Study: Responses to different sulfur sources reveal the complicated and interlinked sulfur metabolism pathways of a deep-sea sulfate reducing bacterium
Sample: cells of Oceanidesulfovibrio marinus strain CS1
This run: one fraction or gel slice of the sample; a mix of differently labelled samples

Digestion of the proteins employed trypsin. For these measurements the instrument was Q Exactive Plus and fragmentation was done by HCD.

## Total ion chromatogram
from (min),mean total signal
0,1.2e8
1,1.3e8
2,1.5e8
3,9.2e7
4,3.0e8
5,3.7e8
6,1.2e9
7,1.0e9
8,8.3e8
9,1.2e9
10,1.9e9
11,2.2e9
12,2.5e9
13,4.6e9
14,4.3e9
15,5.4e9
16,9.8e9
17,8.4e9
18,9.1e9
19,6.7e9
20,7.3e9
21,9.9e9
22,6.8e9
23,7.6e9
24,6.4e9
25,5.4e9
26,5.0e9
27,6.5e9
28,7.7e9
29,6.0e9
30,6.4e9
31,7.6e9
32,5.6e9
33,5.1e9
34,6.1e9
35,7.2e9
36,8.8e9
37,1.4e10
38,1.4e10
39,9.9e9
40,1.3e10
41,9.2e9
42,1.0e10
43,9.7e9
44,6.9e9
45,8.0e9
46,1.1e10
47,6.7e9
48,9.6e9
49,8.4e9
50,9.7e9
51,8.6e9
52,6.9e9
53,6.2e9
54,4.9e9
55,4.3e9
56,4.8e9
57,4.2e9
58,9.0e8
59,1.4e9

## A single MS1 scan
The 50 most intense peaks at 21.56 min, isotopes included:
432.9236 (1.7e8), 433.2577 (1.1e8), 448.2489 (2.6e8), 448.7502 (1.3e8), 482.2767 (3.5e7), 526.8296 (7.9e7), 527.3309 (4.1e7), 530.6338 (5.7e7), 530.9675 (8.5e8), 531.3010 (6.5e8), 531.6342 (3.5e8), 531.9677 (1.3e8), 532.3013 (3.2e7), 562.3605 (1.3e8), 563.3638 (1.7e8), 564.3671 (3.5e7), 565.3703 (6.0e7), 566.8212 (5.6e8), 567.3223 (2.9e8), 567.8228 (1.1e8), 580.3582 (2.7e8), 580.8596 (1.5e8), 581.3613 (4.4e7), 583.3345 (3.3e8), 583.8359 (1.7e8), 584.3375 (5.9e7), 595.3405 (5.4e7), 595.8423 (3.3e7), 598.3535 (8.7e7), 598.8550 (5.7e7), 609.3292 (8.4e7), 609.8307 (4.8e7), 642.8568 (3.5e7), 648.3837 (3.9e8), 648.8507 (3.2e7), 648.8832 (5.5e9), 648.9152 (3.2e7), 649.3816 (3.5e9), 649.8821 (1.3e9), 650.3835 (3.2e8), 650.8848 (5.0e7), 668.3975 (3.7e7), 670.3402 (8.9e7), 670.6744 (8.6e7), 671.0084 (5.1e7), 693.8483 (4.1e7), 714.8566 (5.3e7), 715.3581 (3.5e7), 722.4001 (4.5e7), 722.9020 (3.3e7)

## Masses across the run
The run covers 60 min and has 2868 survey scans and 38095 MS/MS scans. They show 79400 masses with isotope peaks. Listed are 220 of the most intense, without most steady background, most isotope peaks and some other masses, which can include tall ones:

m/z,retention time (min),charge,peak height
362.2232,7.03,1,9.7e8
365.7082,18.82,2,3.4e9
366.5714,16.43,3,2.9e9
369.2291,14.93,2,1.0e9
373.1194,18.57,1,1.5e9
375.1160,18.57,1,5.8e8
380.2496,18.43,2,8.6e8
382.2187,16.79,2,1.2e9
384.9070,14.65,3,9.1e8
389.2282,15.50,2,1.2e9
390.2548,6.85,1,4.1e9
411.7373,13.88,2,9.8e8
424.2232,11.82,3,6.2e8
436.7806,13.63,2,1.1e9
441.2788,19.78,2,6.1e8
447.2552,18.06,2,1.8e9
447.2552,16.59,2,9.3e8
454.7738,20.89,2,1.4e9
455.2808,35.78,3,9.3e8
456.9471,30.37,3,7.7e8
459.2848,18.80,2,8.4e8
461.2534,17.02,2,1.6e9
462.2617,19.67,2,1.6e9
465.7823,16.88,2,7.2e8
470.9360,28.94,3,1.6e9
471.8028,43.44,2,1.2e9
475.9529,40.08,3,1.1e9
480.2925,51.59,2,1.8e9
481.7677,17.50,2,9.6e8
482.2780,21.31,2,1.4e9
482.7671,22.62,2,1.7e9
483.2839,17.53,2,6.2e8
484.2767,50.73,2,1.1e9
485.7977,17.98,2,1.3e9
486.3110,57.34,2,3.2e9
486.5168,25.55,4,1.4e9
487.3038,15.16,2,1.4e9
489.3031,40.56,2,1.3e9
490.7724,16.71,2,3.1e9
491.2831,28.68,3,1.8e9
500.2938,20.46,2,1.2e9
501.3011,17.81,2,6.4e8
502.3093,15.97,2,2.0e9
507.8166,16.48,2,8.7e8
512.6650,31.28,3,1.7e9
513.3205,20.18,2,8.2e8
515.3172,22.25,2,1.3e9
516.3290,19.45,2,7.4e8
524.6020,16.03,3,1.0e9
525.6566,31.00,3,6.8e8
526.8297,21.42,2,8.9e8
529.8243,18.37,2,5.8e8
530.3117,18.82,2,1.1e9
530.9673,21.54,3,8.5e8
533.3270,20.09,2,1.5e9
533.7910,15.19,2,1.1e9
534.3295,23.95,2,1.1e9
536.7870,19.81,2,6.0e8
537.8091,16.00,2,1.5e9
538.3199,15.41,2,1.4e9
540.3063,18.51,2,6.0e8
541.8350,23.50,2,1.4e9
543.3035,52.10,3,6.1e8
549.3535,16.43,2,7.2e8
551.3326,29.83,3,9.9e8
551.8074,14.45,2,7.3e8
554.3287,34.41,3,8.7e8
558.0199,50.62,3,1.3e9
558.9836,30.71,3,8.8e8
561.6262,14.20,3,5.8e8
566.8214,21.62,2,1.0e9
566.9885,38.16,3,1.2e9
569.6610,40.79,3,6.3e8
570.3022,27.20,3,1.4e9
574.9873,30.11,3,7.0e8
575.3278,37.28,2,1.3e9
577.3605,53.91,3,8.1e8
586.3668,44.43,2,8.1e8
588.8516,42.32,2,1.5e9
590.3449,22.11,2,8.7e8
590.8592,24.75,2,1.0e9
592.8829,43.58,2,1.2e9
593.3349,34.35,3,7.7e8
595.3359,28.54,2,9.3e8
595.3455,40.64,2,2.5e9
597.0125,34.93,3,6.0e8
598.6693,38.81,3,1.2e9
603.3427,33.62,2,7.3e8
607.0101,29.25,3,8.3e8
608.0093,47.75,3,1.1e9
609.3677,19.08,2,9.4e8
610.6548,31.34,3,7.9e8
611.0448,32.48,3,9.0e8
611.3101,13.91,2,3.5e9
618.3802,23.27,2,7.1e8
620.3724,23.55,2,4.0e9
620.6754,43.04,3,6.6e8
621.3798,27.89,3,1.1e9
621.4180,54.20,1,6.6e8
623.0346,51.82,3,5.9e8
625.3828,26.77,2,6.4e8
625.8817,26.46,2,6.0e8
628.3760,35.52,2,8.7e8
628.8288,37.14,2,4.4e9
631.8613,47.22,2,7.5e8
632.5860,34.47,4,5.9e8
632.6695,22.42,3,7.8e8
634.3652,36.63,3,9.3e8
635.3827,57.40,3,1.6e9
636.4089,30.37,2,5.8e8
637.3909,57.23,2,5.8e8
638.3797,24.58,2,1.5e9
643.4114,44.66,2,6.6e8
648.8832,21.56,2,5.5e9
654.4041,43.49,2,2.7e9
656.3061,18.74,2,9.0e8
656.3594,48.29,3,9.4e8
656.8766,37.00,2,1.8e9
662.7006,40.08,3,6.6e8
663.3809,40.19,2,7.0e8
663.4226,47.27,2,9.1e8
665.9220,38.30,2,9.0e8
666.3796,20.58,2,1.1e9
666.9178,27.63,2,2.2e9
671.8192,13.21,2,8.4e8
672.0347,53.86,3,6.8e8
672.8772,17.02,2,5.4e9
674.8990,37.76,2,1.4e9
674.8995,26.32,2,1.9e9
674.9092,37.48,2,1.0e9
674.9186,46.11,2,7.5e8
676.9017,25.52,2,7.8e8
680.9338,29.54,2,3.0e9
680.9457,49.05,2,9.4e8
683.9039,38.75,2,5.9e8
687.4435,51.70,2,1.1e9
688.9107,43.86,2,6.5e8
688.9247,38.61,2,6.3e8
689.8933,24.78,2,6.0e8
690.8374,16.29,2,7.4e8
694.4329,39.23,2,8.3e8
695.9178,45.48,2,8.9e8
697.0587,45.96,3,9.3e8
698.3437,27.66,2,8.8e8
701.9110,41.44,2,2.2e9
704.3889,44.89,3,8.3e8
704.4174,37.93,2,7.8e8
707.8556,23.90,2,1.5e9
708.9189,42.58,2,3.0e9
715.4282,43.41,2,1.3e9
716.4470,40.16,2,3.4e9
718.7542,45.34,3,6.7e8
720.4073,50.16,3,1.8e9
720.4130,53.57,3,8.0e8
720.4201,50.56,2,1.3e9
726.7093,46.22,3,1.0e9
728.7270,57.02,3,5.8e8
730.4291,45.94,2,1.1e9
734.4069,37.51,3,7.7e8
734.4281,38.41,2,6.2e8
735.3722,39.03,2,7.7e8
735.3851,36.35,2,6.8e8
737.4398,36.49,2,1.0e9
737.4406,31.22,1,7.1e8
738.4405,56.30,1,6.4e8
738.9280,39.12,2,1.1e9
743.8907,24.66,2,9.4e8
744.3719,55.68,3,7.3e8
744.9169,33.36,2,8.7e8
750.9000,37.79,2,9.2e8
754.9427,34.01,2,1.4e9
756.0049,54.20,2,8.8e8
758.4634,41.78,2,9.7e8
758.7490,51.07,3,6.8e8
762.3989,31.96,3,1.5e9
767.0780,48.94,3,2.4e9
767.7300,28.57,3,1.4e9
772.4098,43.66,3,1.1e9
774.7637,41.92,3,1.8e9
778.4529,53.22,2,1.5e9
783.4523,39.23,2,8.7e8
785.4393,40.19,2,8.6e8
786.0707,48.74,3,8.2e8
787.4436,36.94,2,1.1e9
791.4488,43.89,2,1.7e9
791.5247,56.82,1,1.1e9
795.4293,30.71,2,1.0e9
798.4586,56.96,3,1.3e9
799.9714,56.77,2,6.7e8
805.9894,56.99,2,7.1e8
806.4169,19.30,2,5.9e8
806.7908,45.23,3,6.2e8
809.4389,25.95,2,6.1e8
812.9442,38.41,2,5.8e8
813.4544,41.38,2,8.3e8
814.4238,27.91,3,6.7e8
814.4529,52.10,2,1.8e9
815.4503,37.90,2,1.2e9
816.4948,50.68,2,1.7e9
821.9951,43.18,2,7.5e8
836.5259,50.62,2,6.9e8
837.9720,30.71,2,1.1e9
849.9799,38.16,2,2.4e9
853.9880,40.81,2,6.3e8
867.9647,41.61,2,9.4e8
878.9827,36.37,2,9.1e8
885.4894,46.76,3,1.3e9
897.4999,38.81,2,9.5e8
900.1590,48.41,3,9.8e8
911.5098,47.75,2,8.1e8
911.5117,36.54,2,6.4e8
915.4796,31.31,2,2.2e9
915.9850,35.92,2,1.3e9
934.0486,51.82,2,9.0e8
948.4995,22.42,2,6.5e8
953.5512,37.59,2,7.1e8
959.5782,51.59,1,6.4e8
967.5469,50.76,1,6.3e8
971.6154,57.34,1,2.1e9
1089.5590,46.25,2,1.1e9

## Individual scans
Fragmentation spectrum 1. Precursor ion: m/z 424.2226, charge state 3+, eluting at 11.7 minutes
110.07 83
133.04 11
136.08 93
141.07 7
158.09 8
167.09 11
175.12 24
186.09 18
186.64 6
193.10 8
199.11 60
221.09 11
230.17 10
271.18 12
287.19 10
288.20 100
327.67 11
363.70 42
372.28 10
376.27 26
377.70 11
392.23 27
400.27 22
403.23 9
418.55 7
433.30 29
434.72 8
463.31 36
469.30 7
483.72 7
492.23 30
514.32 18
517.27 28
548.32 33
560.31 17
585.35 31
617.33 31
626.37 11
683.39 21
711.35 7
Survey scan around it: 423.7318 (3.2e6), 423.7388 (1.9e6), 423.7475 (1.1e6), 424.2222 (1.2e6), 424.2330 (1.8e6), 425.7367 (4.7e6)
Sequence: (+229.16)-GIC(+57.02)GHNDLR
Certainty: near certain
Matched peaks: y1 (175.12), y2 (288.20), y3 (403.23), y4 (517.27), y5^2 (327.67), y6 (711.35), b1 (287.19), b2 (400.27), b3 (560.31), b4 (617.33), b5^2 (377.70), b6^2 (434.72), b7^2 (492.23), y1-NH3 (158.09), y2-NH3 (271.18), b7-NH3^2 (483.72), a2 (372.28), p-NH3^3 (418.55), immonium H (110.07), immonium C(cam) (133.04), intact tag (230.17)

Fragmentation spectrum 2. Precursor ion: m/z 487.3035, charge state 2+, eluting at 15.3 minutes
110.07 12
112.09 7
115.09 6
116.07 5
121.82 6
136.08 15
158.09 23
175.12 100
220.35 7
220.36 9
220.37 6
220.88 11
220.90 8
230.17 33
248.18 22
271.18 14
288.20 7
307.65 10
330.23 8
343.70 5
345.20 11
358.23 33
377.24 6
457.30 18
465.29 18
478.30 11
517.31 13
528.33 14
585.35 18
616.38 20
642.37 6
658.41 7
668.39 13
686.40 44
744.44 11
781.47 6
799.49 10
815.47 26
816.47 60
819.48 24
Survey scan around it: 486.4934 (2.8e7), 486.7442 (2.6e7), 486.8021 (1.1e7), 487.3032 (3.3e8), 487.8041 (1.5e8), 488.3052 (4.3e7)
Sequence: (+229.16)-QVAGTLR
Certainty: near certain
Matched peaks: y1 (175.12), y2 (288.20), y5 (517.31), y6 (616.38), b1 (358.23), b2 (457.30), b3 (528.33), b4 (585.35), b5 (686.40), b6 (799.49), y1-NH3 (158.09), y2-NH3 (271.18), b5-H2O (668.39), b6-H2O (781.47), a1 (330.23), a5 (658.41), p-H2O^2 (478.30), immonium R-NH3 (112.09), intact tag (230.17)

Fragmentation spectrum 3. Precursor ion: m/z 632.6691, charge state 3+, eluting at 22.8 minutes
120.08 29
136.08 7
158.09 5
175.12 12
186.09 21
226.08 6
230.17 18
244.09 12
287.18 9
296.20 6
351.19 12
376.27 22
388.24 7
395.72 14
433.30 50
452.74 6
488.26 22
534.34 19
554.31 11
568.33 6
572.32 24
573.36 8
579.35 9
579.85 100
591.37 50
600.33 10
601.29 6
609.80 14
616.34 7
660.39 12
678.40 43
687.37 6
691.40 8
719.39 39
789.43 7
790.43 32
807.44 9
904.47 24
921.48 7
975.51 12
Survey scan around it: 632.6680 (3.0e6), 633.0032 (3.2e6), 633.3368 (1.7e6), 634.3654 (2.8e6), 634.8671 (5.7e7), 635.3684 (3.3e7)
Sequence: (+229.16)-TGPSFANANESGTGK(+229.16)
Certainty: near certain
Matched peaks: y1 (376.27), y2 (433.30), y3 (534.34), y4 (591.37), y5 (678.40), y6 (807.44), y7 (921.48), b2 (388.24), b4 (572.32), b5 (719.39), b6 (790.43), b7 (904.47), b8 (975.51), y4-H2O^2 (287.18), y5-H2O (660.39), y6-H2O (789.43), b4-H2O (554.31), a5 (691.40), int. AN-CO (158.09), int. AN (186.09), int. NE-H2O (226.08), int. NE (244.09), immonium F (120.08), intact tag (230.17)

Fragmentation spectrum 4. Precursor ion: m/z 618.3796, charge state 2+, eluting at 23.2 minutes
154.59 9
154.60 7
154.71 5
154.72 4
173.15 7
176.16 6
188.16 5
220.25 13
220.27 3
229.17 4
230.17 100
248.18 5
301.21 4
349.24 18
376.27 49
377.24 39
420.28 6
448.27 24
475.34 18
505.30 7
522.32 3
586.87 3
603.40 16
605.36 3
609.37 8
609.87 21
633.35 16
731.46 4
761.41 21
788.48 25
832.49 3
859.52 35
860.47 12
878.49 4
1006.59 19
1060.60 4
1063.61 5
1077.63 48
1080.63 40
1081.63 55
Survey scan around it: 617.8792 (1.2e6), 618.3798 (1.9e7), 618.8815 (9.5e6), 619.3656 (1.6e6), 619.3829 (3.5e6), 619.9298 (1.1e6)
Sequence: (+229.16)-FAGQQVK(+229.16)
Certainty: near certain
Matched peaks: y1 (376.27), y2 (475.34), y3 (603.40), y4 (731.46), y5 (788.48), y6 (859.52), b1 (377.24), b2 (448.27), b3 (505.30), b4 (633.35), b5 (761.41), b6 (860.47), a1 (349.24), a2 (420.28), a4 (605.36), a6 (832.49), p-H2O^2 (609.37), p-NH3^2 (609.87), intact tag (230.17)

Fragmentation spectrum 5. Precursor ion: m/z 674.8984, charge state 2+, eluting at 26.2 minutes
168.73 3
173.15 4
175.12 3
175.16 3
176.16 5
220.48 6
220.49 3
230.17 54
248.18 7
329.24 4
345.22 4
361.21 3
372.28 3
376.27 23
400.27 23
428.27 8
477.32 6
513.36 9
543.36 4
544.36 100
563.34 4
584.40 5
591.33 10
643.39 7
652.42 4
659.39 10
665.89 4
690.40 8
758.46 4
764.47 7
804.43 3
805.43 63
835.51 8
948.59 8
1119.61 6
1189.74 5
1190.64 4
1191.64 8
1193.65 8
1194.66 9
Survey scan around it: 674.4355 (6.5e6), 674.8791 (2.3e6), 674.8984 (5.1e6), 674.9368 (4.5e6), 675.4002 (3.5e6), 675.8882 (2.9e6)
Sequence: (+229.16)-PTYVDPAK(+229.16)
Certainty: near certain
Matched peaks: y1 (376.27), y3 (544.36), y4 (659.39), y5 (758.46), b2 (428.27), b3 (591.33), b4 (690.40), b5 (805.43), a2 (400.27), a3 (563.34), p-H2O^2 (665.89), intact tag (230.17)

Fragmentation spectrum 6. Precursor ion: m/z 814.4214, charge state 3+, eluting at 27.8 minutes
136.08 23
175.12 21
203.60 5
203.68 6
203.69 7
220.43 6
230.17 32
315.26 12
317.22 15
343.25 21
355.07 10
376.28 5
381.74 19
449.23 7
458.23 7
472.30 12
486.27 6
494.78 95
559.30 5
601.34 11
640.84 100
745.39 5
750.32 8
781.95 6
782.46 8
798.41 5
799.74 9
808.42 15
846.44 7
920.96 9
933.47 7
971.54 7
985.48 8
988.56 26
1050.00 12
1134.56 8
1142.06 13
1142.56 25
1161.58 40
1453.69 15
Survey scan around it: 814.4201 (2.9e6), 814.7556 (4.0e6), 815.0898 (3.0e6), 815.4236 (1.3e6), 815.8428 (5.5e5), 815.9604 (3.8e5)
Sequence: (+229.16)-IEEGSTSLDYEPEETK(+229.16)R
Certainty: near certain
Matched peaks: y1 (175.12), y3^2 (317.22), y4^2 (381.74), y6 (988.56), y6^2 (494.78), y7^2 (559.30), y8^2 (640.84), y11^2 (798.41), y14^2 (920.96), y15^2 (985.48), y16^2 (1050.00), b1 (343.25), b2 (472.30), b3 (601.34), b5 (745.39), b6 (846.44), b7 (933.47), b9 (1161.58), b11 (1453.69), y6-NH3 (971.54), y6-NH3^2 (486.27), a1 (315.26), p-H2O^3 (808.42), immonium Y (136.08), intact tag (230.17)

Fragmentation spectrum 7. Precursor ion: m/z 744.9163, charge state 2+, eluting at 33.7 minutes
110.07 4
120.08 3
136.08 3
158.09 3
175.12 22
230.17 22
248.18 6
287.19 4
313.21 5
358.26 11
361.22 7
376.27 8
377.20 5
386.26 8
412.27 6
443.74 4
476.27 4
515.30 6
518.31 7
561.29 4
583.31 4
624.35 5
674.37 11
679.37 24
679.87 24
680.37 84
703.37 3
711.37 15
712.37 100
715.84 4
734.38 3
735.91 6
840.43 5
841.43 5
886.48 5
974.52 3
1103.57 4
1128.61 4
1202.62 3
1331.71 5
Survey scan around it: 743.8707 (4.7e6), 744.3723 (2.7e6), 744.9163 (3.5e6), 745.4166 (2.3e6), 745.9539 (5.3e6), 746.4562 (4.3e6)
Sequence: (+229.16)-GVEAASAALESVR
Certainty: near certain
Matched peaks: y1 (175.12), y3 (361.22), y10 (974.52), y11 (1103.57), y12 (1202.62), b1 (287.19), b2 (386.26), b3 (515.30), b8 (886.48), b10 (1128.61), y1-NH3 (158.09), a2 (358.26), p-H2O^2 (735.91), intact tag (230.17)

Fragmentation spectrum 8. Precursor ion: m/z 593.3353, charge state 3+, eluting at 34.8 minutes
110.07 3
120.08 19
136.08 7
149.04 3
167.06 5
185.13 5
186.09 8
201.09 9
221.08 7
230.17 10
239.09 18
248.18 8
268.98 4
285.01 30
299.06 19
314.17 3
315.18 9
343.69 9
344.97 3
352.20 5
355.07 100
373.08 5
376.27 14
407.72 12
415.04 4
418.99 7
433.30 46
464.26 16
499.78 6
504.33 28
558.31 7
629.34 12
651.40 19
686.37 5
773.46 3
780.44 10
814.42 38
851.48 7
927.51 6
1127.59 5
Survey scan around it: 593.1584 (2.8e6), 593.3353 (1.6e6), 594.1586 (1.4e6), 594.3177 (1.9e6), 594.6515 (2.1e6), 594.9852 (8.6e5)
Sequence: (+229.16)-AEQAGQIAEFAGK(+229.16)
Certainty: near certain
Matched peaks: y1 (376.27), y2 (433.30), y3 (504.33), y4 (651.40), y5 (780.44), y6 (851.48), b3 (558.31), b4 (629.34), b5 (686.37), b6 (814.42), b7 (927.51), b9 (1127.59), int. IA (185.13), int. GQ (186.09), int. AE (201.09), int. IAE (314.17), immonium F (120.08), intact tag (230.17)

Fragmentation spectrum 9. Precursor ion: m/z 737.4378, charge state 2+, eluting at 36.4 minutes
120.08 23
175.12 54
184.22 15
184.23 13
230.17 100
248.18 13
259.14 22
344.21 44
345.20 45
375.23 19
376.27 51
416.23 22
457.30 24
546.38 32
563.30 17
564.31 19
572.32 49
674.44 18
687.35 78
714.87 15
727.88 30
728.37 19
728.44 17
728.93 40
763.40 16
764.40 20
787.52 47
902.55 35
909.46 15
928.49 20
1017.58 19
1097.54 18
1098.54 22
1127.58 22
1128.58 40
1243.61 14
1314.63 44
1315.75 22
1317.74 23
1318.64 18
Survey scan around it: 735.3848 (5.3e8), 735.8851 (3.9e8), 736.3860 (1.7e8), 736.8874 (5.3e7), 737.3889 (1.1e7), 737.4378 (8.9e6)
Sequence: (+229.16)-NIDDLQGLK(+229.16)
Certainty: near certain
Matched peaks: y1 (376.27), y3 (546.38), y4 (674.44), y5 (787.52), y6 (902.55), y7 (1017.58), b1 (344.21), b2 (457.30), b3 (572.32), b4 (687.35), b6 (928.49), p-NH3^2 (728.93), intact tag (230.17)

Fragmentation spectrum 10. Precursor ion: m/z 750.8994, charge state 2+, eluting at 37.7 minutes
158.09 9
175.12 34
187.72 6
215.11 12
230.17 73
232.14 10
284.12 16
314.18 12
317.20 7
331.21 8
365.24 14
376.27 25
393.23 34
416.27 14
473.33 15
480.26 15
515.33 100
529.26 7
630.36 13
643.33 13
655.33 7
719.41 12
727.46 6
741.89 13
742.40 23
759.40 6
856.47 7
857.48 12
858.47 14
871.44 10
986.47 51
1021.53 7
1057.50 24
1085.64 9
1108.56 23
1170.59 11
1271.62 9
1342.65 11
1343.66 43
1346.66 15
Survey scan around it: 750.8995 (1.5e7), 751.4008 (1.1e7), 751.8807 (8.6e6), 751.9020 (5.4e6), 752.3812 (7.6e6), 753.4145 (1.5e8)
Sequence: (+229.16)-YSYVEDAIVGR
Certainty: near certain
Matched peaks: y1 (175.12), y2 (232.14), y3 (331.21), y5 (515.33), y6 (630.36), y7 (759.40), y8 (858.47), y9 (1021.53), y10 (1108.56), b1 (393.23), b2 (480.26), b3 (643.33), b4 (742.40), b5 (871.44), b6 (986.47), b7 (1057.50), b8 (1170.59), y1-NH3 (158.09), y2-NH3 (215.11), y3-NH3 (314.18), a1 (365.24), p-H2O^2 (741.89), intact tag (230.17)

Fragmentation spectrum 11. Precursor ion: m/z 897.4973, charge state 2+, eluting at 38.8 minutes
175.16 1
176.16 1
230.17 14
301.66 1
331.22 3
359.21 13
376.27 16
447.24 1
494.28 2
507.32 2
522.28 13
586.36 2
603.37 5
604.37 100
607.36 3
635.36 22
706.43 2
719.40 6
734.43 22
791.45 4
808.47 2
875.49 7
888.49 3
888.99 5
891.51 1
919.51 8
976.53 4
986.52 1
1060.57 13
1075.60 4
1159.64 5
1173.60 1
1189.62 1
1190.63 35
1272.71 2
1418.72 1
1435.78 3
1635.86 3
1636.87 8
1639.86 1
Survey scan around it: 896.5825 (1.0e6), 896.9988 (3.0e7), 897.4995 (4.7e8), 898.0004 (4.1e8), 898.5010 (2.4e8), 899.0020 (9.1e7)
Sequence: (+229.16)-EYLVGQGVDPMK(+229.16)
Certainty: near certain
Matched peaks: y1 (376.27), y2 (507.32), y3 (604.37), y4 (719.40), y6 (875.49), y8 (1060.57), y9 (1159.64), y10 (1272.71), y11 (1435.78), b1 (359.21), b2 (522.28), b3 (635.36), b4 (734.43), b5 (791.45), b6 (919.51), b7 (976.53), b8 (1075.60), b9 (1190.63), b11 (1418.72), y3-H2O (586.36), y7-NH3 (986.52), b9-NH3 (1173.60), a1 (331.22), a2 (494.28), a3 (607.36), a4 (706.43), a6 (891.51), p-H2O^2 (888.49), p-NH3^2 (888.99), intact tag (230.17)

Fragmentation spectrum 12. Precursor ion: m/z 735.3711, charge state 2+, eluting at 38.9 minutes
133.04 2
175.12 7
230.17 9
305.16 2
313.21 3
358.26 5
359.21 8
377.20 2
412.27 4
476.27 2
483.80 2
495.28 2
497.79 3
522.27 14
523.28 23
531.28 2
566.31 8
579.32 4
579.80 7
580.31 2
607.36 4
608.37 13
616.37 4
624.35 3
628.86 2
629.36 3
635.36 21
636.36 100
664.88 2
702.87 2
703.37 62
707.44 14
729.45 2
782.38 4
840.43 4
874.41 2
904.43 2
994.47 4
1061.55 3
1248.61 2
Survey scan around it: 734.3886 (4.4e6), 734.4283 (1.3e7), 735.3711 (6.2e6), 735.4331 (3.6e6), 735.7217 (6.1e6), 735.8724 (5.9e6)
Sequence: (+229.16)-M(+15.99)VPDTDLMFR
Certainty: likely
Matched peaks: y1 (175.12), y4 (566.31), y6 (782.38), y8 (994.47), b1 (377.20), b2 (476.27), b6 (904.43), y2-NH3 (305.16), b2-CH4SO (412.27), b4-CH4SO (624.35), b6-CH4SO (840.43), p-CH4SO^2 (703.37), intact tag (230.17)

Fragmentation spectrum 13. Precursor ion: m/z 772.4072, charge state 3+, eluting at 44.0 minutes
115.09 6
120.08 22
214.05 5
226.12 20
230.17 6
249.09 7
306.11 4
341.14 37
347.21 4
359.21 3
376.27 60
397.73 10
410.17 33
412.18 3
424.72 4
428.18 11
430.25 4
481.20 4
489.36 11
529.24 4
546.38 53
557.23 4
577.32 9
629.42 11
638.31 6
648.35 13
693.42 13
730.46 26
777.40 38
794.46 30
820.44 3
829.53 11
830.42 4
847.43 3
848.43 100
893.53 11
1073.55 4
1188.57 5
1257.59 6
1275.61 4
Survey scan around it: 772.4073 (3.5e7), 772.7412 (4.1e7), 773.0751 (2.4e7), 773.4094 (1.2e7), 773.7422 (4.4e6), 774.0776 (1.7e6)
Sequence: (+229.16)-EAFAEAPQDSFVTM(+15.99)GIK(+229.16)
Certainty: near certain
Matched peaks: y1 (376.27), y2 (489.36), y3 (546.38), y4 (693.42), y4^2 (347.21), y5 (794.46), y5^2 (397.73), y6 (893.53), b1 (359.21), b2 (430.25), b3 (577.32), b4 (648.35), b5 (777.40), b6 (848.43), b8 (1073.55), b9 (1188.57), b10 (1275.61), y4-CH4SO (629.42), y5-CH4SO (730.46), y6-CH4SO (829.53), b6-H2O (830.42), b10-H2O (1257.59), a6 (820.44), int. PQ (226.12), int. TM(+15.99) (249.09), int. TM(+15.99)G (306.11), int. PQD (341.14), int. APQD (412.18), int. PQDS (428.18), immonium F (120.08), intact tag (230.17)

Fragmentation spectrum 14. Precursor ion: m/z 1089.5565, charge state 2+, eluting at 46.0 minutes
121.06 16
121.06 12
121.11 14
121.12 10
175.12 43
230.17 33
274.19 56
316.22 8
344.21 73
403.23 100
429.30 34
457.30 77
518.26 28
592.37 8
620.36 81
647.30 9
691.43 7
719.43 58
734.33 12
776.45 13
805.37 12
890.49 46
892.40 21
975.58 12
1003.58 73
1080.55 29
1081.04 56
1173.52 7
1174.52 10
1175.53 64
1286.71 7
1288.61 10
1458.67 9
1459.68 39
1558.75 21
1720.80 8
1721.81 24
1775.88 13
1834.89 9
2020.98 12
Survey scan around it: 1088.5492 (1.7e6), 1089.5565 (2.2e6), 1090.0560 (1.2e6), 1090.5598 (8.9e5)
Sequence: (+229.16)-NIYVGNLPWSASEDEVR
Certainty: near certain
Matched peaks: y1 (175.12), y2 (274.19), y3 (403.23), y4 (518.26), y5 (647.30), y6 (734.33), y7 (805.37), y8 (892.40), y10 (1175.53), y11 (1288.61), y13 (1459.68), y14 (1558.75), y15 (1721.81), y16 (1834.89), b1 (344.21), b2 (457.30), b3 (620.36), b4 (719.43), b5 (776.45), b6 (890.49), b7 (1003.58), b9 (1286.71), b14 (1775.88), a1 (316.22), a2 (429.30), a3 (592.37), a4 (691.43), a7 (975.58), p-H2O^2 (1080.55), p-NH3^2 (1081.04), intact tag (230.17)

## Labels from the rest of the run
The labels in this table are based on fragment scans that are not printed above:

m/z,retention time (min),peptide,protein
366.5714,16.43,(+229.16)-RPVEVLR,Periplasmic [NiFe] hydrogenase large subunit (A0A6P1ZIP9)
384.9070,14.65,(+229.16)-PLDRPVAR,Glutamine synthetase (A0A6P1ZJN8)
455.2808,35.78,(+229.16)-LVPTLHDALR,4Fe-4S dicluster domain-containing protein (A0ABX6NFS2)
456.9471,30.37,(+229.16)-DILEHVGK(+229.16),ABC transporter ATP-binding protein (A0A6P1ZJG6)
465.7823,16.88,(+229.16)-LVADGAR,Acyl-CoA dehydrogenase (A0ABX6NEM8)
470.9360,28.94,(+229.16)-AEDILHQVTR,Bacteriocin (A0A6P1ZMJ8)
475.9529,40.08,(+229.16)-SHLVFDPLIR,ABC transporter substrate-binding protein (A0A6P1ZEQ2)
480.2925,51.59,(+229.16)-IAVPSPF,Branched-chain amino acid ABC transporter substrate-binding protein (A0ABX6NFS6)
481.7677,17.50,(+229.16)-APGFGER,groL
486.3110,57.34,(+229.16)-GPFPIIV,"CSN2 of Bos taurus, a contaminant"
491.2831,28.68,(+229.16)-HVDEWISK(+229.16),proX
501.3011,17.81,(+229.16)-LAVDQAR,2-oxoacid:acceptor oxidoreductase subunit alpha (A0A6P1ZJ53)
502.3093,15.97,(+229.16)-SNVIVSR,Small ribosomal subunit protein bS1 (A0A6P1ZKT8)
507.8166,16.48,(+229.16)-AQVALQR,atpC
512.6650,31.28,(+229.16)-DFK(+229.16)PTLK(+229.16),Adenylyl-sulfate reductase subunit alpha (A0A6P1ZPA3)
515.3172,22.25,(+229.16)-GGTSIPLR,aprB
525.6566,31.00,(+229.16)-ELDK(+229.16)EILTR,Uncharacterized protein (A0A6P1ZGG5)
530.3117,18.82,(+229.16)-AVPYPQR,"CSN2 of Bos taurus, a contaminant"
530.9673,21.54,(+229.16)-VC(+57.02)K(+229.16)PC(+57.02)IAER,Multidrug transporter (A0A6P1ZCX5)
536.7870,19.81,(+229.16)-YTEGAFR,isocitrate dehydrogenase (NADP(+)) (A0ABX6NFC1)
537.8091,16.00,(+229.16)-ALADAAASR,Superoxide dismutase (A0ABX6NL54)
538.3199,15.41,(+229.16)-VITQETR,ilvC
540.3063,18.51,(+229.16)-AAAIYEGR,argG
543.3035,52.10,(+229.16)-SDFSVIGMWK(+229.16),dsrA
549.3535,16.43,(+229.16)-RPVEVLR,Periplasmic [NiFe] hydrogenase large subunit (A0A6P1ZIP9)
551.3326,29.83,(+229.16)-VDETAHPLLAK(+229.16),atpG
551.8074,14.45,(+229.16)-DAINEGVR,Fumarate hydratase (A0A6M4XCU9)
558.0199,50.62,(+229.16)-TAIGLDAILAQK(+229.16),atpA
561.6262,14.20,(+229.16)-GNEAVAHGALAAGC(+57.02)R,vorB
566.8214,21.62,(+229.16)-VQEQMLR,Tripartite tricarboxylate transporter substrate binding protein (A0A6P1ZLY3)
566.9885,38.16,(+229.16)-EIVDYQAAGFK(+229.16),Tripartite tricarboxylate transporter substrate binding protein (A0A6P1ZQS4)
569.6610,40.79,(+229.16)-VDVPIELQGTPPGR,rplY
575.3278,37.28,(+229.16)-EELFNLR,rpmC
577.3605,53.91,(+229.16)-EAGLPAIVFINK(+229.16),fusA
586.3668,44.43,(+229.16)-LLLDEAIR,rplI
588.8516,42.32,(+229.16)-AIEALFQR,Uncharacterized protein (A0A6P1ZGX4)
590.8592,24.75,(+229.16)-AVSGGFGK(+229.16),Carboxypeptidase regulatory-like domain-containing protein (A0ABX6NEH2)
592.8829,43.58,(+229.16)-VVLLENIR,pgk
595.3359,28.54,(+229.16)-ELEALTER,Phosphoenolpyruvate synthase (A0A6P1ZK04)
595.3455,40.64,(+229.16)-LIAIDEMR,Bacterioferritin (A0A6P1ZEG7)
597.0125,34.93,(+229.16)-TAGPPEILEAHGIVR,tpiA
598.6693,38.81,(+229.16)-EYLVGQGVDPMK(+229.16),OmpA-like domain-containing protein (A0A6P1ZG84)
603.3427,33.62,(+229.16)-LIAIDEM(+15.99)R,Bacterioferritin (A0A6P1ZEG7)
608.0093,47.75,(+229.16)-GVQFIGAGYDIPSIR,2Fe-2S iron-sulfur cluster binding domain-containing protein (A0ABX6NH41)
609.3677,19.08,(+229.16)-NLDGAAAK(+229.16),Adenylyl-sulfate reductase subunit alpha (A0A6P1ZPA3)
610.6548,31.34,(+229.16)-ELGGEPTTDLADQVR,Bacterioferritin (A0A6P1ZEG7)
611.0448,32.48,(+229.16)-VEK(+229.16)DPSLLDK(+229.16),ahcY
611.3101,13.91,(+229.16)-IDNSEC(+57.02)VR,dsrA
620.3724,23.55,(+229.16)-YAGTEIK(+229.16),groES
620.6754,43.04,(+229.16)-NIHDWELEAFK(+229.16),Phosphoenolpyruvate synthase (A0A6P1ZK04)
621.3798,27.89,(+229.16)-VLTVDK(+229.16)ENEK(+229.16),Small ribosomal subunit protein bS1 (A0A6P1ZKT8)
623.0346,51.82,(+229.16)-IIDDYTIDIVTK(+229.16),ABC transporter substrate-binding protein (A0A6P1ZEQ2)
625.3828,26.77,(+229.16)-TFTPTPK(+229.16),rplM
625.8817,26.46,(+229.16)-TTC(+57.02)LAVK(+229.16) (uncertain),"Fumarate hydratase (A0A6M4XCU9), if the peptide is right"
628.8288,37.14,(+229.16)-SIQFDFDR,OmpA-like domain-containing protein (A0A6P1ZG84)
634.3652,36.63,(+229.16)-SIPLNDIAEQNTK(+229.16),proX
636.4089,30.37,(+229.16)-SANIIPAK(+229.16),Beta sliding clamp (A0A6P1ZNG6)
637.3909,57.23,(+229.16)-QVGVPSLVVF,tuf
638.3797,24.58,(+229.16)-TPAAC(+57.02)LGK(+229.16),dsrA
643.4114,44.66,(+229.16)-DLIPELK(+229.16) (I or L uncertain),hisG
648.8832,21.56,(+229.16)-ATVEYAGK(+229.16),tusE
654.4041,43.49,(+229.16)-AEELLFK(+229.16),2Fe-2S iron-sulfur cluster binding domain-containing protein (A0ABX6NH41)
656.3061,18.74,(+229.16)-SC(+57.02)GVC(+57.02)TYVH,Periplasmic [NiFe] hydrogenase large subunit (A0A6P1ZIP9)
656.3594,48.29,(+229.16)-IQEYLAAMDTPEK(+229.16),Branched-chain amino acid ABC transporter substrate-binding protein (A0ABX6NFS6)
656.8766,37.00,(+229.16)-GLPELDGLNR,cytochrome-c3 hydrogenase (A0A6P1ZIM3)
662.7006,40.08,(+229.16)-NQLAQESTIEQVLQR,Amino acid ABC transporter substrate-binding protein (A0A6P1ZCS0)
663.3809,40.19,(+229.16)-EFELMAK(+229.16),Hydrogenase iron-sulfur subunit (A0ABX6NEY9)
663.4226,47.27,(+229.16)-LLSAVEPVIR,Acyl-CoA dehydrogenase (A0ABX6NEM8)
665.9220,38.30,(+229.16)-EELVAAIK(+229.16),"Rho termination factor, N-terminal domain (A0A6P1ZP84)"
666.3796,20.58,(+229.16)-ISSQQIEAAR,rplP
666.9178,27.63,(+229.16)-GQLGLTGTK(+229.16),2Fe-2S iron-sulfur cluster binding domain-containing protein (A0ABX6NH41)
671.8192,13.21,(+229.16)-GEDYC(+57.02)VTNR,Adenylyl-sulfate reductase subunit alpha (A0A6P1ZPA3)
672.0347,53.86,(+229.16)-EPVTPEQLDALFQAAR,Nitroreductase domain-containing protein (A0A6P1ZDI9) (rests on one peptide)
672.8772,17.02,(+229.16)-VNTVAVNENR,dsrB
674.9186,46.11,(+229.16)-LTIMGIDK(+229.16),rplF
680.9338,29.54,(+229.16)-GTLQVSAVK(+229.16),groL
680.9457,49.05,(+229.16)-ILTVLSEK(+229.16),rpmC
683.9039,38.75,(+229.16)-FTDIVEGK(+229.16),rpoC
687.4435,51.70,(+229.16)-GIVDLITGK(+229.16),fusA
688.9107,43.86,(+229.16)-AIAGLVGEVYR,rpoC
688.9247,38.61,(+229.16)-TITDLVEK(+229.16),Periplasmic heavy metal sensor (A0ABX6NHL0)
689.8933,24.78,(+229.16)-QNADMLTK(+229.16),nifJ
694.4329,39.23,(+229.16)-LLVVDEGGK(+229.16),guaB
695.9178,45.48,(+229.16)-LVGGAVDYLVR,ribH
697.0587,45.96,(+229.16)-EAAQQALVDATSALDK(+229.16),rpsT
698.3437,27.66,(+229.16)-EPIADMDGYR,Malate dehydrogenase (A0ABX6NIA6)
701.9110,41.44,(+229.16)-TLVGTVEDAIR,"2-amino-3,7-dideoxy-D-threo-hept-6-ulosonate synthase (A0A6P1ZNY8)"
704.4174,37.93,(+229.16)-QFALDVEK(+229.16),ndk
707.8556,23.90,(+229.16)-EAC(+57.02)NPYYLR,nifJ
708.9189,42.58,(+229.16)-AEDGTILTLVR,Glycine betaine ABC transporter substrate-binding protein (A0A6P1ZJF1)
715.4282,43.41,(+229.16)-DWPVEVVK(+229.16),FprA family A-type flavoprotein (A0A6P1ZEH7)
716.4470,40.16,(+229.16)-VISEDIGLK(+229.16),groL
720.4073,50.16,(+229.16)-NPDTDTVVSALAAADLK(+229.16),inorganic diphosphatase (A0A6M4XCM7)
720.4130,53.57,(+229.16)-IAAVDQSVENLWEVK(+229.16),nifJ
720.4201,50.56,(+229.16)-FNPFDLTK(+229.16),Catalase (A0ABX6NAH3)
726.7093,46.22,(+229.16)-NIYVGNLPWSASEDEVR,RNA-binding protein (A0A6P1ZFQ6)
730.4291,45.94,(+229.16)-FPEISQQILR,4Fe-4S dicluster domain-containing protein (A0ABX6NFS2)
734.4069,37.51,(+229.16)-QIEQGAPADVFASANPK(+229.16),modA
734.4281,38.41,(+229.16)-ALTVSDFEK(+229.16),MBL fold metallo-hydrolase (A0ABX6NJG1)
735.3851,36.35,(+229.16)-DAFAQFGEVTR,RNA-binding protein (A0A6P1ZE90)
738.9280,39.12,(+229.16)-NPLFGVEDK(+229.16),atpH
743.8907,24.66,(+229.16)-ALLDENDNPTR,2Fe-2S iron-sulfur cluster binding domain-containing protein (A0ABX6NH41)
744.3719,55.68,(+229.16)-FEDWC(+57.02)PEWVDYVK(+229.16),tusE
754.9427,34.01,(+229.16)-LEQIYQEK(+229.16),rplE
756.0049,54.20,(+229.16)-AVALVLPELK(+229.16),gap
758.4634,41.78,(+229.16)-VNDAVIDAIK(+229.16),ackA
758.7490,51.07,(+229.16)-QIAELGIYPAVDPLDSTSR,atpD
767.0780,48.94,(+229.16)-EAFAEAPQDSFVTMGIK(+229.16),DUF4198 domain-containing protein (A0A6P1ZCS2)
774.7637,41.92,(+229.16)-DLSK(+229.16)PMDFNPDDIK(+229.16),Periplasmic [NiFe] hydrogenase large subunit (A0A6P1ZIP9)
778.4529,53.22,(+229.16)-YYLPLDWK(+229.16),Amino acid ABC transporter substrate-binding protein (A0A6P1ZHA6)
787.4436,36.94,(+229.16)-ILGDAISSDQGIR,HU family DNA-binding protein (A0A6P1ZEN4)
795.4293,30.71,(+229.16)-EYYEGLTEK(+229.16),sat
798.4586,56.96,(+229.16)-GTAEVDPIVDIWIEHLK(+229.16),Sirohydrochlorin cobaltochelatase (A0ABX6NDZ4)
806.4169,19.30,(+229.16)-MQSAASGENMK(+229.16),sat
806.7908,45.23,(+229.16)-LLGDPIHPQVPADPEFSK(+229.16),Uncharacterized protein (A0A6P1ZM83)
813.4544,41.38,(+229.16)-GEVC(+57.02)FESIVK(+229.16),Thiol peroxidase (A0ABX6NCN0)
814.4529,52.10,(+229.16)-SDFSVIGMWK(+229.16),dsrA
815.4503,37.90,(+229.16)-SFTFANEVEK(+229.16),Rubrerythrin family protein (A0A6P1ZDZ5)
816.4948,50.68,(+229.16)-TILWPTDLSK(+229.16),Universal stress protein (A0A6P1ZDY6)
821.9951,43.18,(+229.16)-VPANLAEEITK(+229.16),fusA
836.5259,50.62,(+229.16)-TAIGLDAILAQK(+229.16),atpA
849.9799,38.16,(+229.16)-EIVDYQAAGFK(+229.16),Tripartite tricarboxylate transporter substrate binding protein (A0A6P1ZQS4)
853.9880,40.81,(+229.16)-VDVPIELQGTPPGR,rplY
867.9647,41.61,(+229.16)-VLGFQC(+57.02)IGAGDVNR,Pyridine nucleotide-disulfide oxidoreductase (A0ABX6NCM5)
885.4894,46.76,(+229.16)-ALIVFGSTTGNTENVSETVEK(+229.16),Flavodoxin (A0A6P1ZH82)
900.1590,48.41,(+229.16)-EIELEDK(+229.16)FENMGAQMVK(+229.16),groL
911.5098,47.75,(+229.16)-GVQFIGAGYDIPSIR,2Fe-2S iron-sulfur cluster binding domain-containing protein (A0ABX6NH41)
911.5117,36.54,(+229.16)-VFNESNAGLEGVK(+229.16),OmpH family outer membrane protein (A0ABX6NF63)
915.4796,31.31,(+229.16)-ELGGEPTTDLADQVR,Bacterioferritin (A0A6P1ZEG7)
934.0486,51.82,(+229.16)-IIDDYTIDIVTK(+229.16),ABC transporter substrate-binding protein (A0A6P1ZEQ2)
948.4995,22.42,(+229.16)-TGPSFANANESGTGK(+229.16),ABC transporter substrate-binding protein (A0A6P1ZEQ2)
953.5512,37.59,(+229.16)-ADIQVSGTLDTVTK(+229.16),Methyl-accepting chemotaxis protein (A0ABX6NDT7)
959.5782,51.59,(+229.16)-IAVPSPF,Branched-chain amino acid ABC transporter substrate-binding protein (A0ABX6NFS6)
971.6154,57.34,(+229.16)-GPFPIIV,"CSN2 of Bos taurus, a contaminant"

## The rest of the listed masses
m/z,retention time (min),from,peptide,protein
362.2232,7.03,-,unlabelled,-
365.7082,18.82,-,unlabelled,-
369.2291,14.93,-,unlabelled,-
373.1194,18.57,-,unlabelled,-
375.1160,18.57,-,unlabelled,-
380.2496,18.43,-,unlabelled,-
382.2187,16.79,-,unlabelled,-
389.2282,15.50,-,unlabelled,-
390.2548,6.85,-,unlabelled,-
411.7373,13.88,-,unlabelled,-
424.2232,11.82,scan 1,(+229.16)-GIC(+57.02)GHNDLR,ackA
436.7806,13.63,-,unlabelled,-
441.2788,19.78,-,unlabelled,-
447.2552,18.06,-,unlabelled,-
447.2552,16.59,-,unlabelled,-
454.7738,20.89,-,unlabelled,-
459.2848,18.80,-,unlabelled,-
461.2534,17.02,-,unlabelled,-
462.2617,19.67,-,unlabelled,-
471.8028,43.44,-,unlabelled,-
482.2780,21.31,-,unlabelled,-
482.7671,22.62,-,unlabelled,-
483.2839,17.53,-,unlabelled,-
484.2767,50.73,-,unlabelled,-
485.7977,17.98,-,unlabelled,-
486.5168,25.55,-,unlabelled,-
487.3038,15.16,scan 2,(+229.16)-QVAGTLR,atpA
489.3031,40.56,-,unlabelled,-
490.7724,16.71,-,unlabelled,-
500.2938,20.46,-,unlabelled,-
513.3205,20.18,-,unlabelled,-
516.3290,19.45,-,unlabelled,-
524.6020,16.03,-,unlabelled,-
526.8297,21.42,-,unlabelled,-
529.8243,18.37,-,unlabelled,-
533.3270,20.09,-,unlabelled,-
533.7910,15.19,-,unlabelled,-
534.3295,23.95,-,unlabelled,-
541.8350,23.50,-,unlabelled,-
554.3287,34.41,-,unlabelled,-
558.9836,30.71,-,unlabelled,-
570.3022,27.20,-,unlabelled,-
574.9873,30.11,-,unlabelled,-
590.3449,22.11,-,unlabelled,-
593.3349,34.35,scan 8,(+229.16)-AEQAGQIAEFAGK(+229.16),Uncharacterized protein (A0ABX6NEY7)
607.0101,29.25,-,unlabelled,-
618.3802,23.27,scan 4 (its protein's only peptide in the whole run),(+229.16)-FAGQQVK(+229.16),rpmA (rests on one peptide)
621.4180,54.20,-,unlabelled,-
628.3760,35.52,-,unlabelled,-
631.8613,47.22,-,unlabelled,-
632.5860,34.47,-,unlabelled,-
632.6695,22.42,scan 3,(+229.16)-TGPSFANANESGTGK(+229.16),ABC transporter substrate-binding protein (A0A6P1ZEQ2)
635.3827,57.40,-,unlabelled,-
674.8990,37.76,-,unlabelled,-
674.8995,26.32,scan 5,(+229.16)-PTYVDPAK(+229.16),aprB
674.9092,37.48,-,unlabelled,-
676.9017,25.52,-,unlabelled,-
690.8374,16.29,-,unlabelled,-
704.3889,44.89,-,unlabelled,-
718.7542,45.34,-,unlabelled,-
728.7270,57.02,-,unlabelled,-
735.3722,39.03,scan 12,(+229.16)-M(+15.99)VPDTDLMFR (uncertain),"Outer membrane homotrimeric porin (A0A6P1ZL49), if the peptide is right"
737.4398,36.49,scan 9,(+229.16)-NIDDLQGLK(+229.16),TRAP transporter substrate-binding protein (A0ABX6NDM4)
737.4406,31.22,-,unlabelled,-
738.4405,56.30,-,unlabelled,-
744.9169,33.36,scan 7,(+229.16)-GVEAASAALESVR,ribH
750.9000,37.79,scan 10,(+229.16)-YSYVEDAIVGR,DUF883 domain-containing protein (A0ABX6NC45)
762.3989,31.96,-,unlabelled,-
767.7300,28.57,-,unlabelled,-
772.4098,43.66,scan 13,(+229.16)-EAFAEAPQDSFVTM(+15.99)GIK(+229.16),DUF4198 domain-containing protein (A0A6P1ZCS2)
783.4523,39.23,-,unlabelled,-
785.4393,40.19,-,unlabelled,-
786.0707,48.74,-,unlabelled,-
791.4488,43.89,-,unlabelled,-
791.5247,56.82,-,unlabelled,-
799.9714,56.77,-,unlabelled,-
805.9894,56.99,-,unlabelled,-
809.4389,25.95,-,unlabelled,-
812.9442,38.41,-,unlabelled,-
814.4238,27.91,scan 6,(+229.16)-IEEGSTSLDYEPEETK(+229.16)R,fusA
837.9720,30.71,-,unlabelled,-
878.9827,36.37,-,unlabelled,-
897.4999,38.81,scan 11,(+229.16)-EYLVGQGVDPMK(+229.16),OmpA-like domain-containing protein (A0A6P1ZG84)
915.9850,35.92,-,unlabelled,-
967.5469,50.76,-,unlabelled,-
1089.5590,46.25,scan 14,(+229.16)-NIYVGNLPWSASEDEVR,RNA-binding protein (A0A6P1ZFQ6)

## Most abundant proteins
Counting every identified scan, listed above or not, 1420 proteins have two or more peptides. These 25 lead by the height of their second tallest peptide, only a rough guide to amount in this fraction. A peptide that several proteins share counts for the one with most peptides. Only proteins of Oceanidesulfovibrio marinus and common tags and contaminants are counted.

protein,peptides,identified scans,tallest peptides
"Chaperonin GroEL (groL, A0A6P1ZMB9)",24,122,3.4e9 3.0e9 1.8e9
"2Fe-2S iron-sulfur cluster binding domain-containing protein (E8L03_11880, A0ABX6NH41)",26,96,2.7e9 2.2e9 1.1e9
"Bacterioferritin (DQK91_16975, A0A6P1ZEG7)",11,52,2.5e9 2.2e9 2.4e8
"ATP synthase subunit beta (atpD, A0A6P1ZNR4)",19,68,2.1e9 1.9e9 6.8e8
"Periplasmic [NiFe] hydrogenase large subunit (DQK91_07035, A0A6P1ZIP9)",28,124,2.9e9 1.8e9 9.0e8
"Dissimilatory-type sulfite reductase subunit alpha (dsrA, A0A6P1ZMT0)",21,85,3.5e9 1.8e9 1.5e9
"ATP synthase subunit alpha (atpA, A0A6P1ZNI9)",13,37,1.4e9 1.3e9 5.1e8
"Adenylyl-sulfate reductase subunit beta (aprB, A0A6P1ZM66)",10,25,1.9e9 1.3e9 2.1e8
"OmpA-like domain-containing protein (DQK91_12675, A0A6P1ZG84)",15,68,4.4e9 1.2e9 1.3e8
"Small ribosomal subunit protein bS1 (DQK91_03295, A0A6P1ZKT8)",9,29,2.0e9 1.1e9 5.4e8
"Beta-casein (CSN2, P02666, Bos taurus), a common contaminant",2,8,3.2e9 1.1e9
"Adenylyl-sulfate reductase subunit alpha (DQK91_00230, A0A6P1ZPA3)",46,110,1.7e9 9.4e8 8.4e8
"Branched-chain amino acid ABC transporter substrate-binding protein (E8L03_05720, A0ABX6NFS6)",14,60,1.8e9 9.4e8 1.6e8
"Large ribosomal subunit protein uL29 (rpmC, A0A6P1ZGC1)",3,9,1.3e9 9.4e8 1.2e7
"Glycine betaine/L-proline ABC transporter substrate-binding protein ProX (proX, A0A6P1ZF96)",18,56,1.8e9 9.3e8 3.5e8
"4Fe-4S dicluster domain-containing protein (E8L03_10985, A0ABX6NFS2)",15,38,1.1e9 9.3e8 4.6e8
"ABC transporter substrate-binding protein (DQK91_19555, A0A6P1ZEQ2)",20,84,1.1e9 9.0e8 7.8e8
"6,7-dimethyl-8-ribityllumazine synthase (ribH, A0ABX6NGA3)",4,16,8.9e8 8.7e8 1.6e8
"Pyruvate:ferredoxin oxidoreductase (nifJ, A0ABX6NC80)",48,141,1.5e9 8.0e8 6.0e8
"Elongation factor G (fusA, A0A6P1ZH09)",6,14,1.1e9 7.5e8 1.5e8
"Sulfite reductase (tusE, A0A6P1ZFL0)",8,69,5.5e9 7.3e8 1.1e8
"Acyl-CoA dehydrogenase (E8L03_08910, A0ABX6NEM8)",23,37,9.1e8 7.2e8 2.6e8
"Elongation factor G (fusA, A0A6P1ZPD8)",10,37,8.1e8 6.7e8 4.3e8
"Phosphoenolpyruvate synthase (DQK91_06945, A0A6P1ZK04)",25,60,9.3e8 6.6e8 5.7e8
"Acetate kinase (ackA, A0A6P1ZHA9)",13,27,9.7e8 6.2e8 4.0e8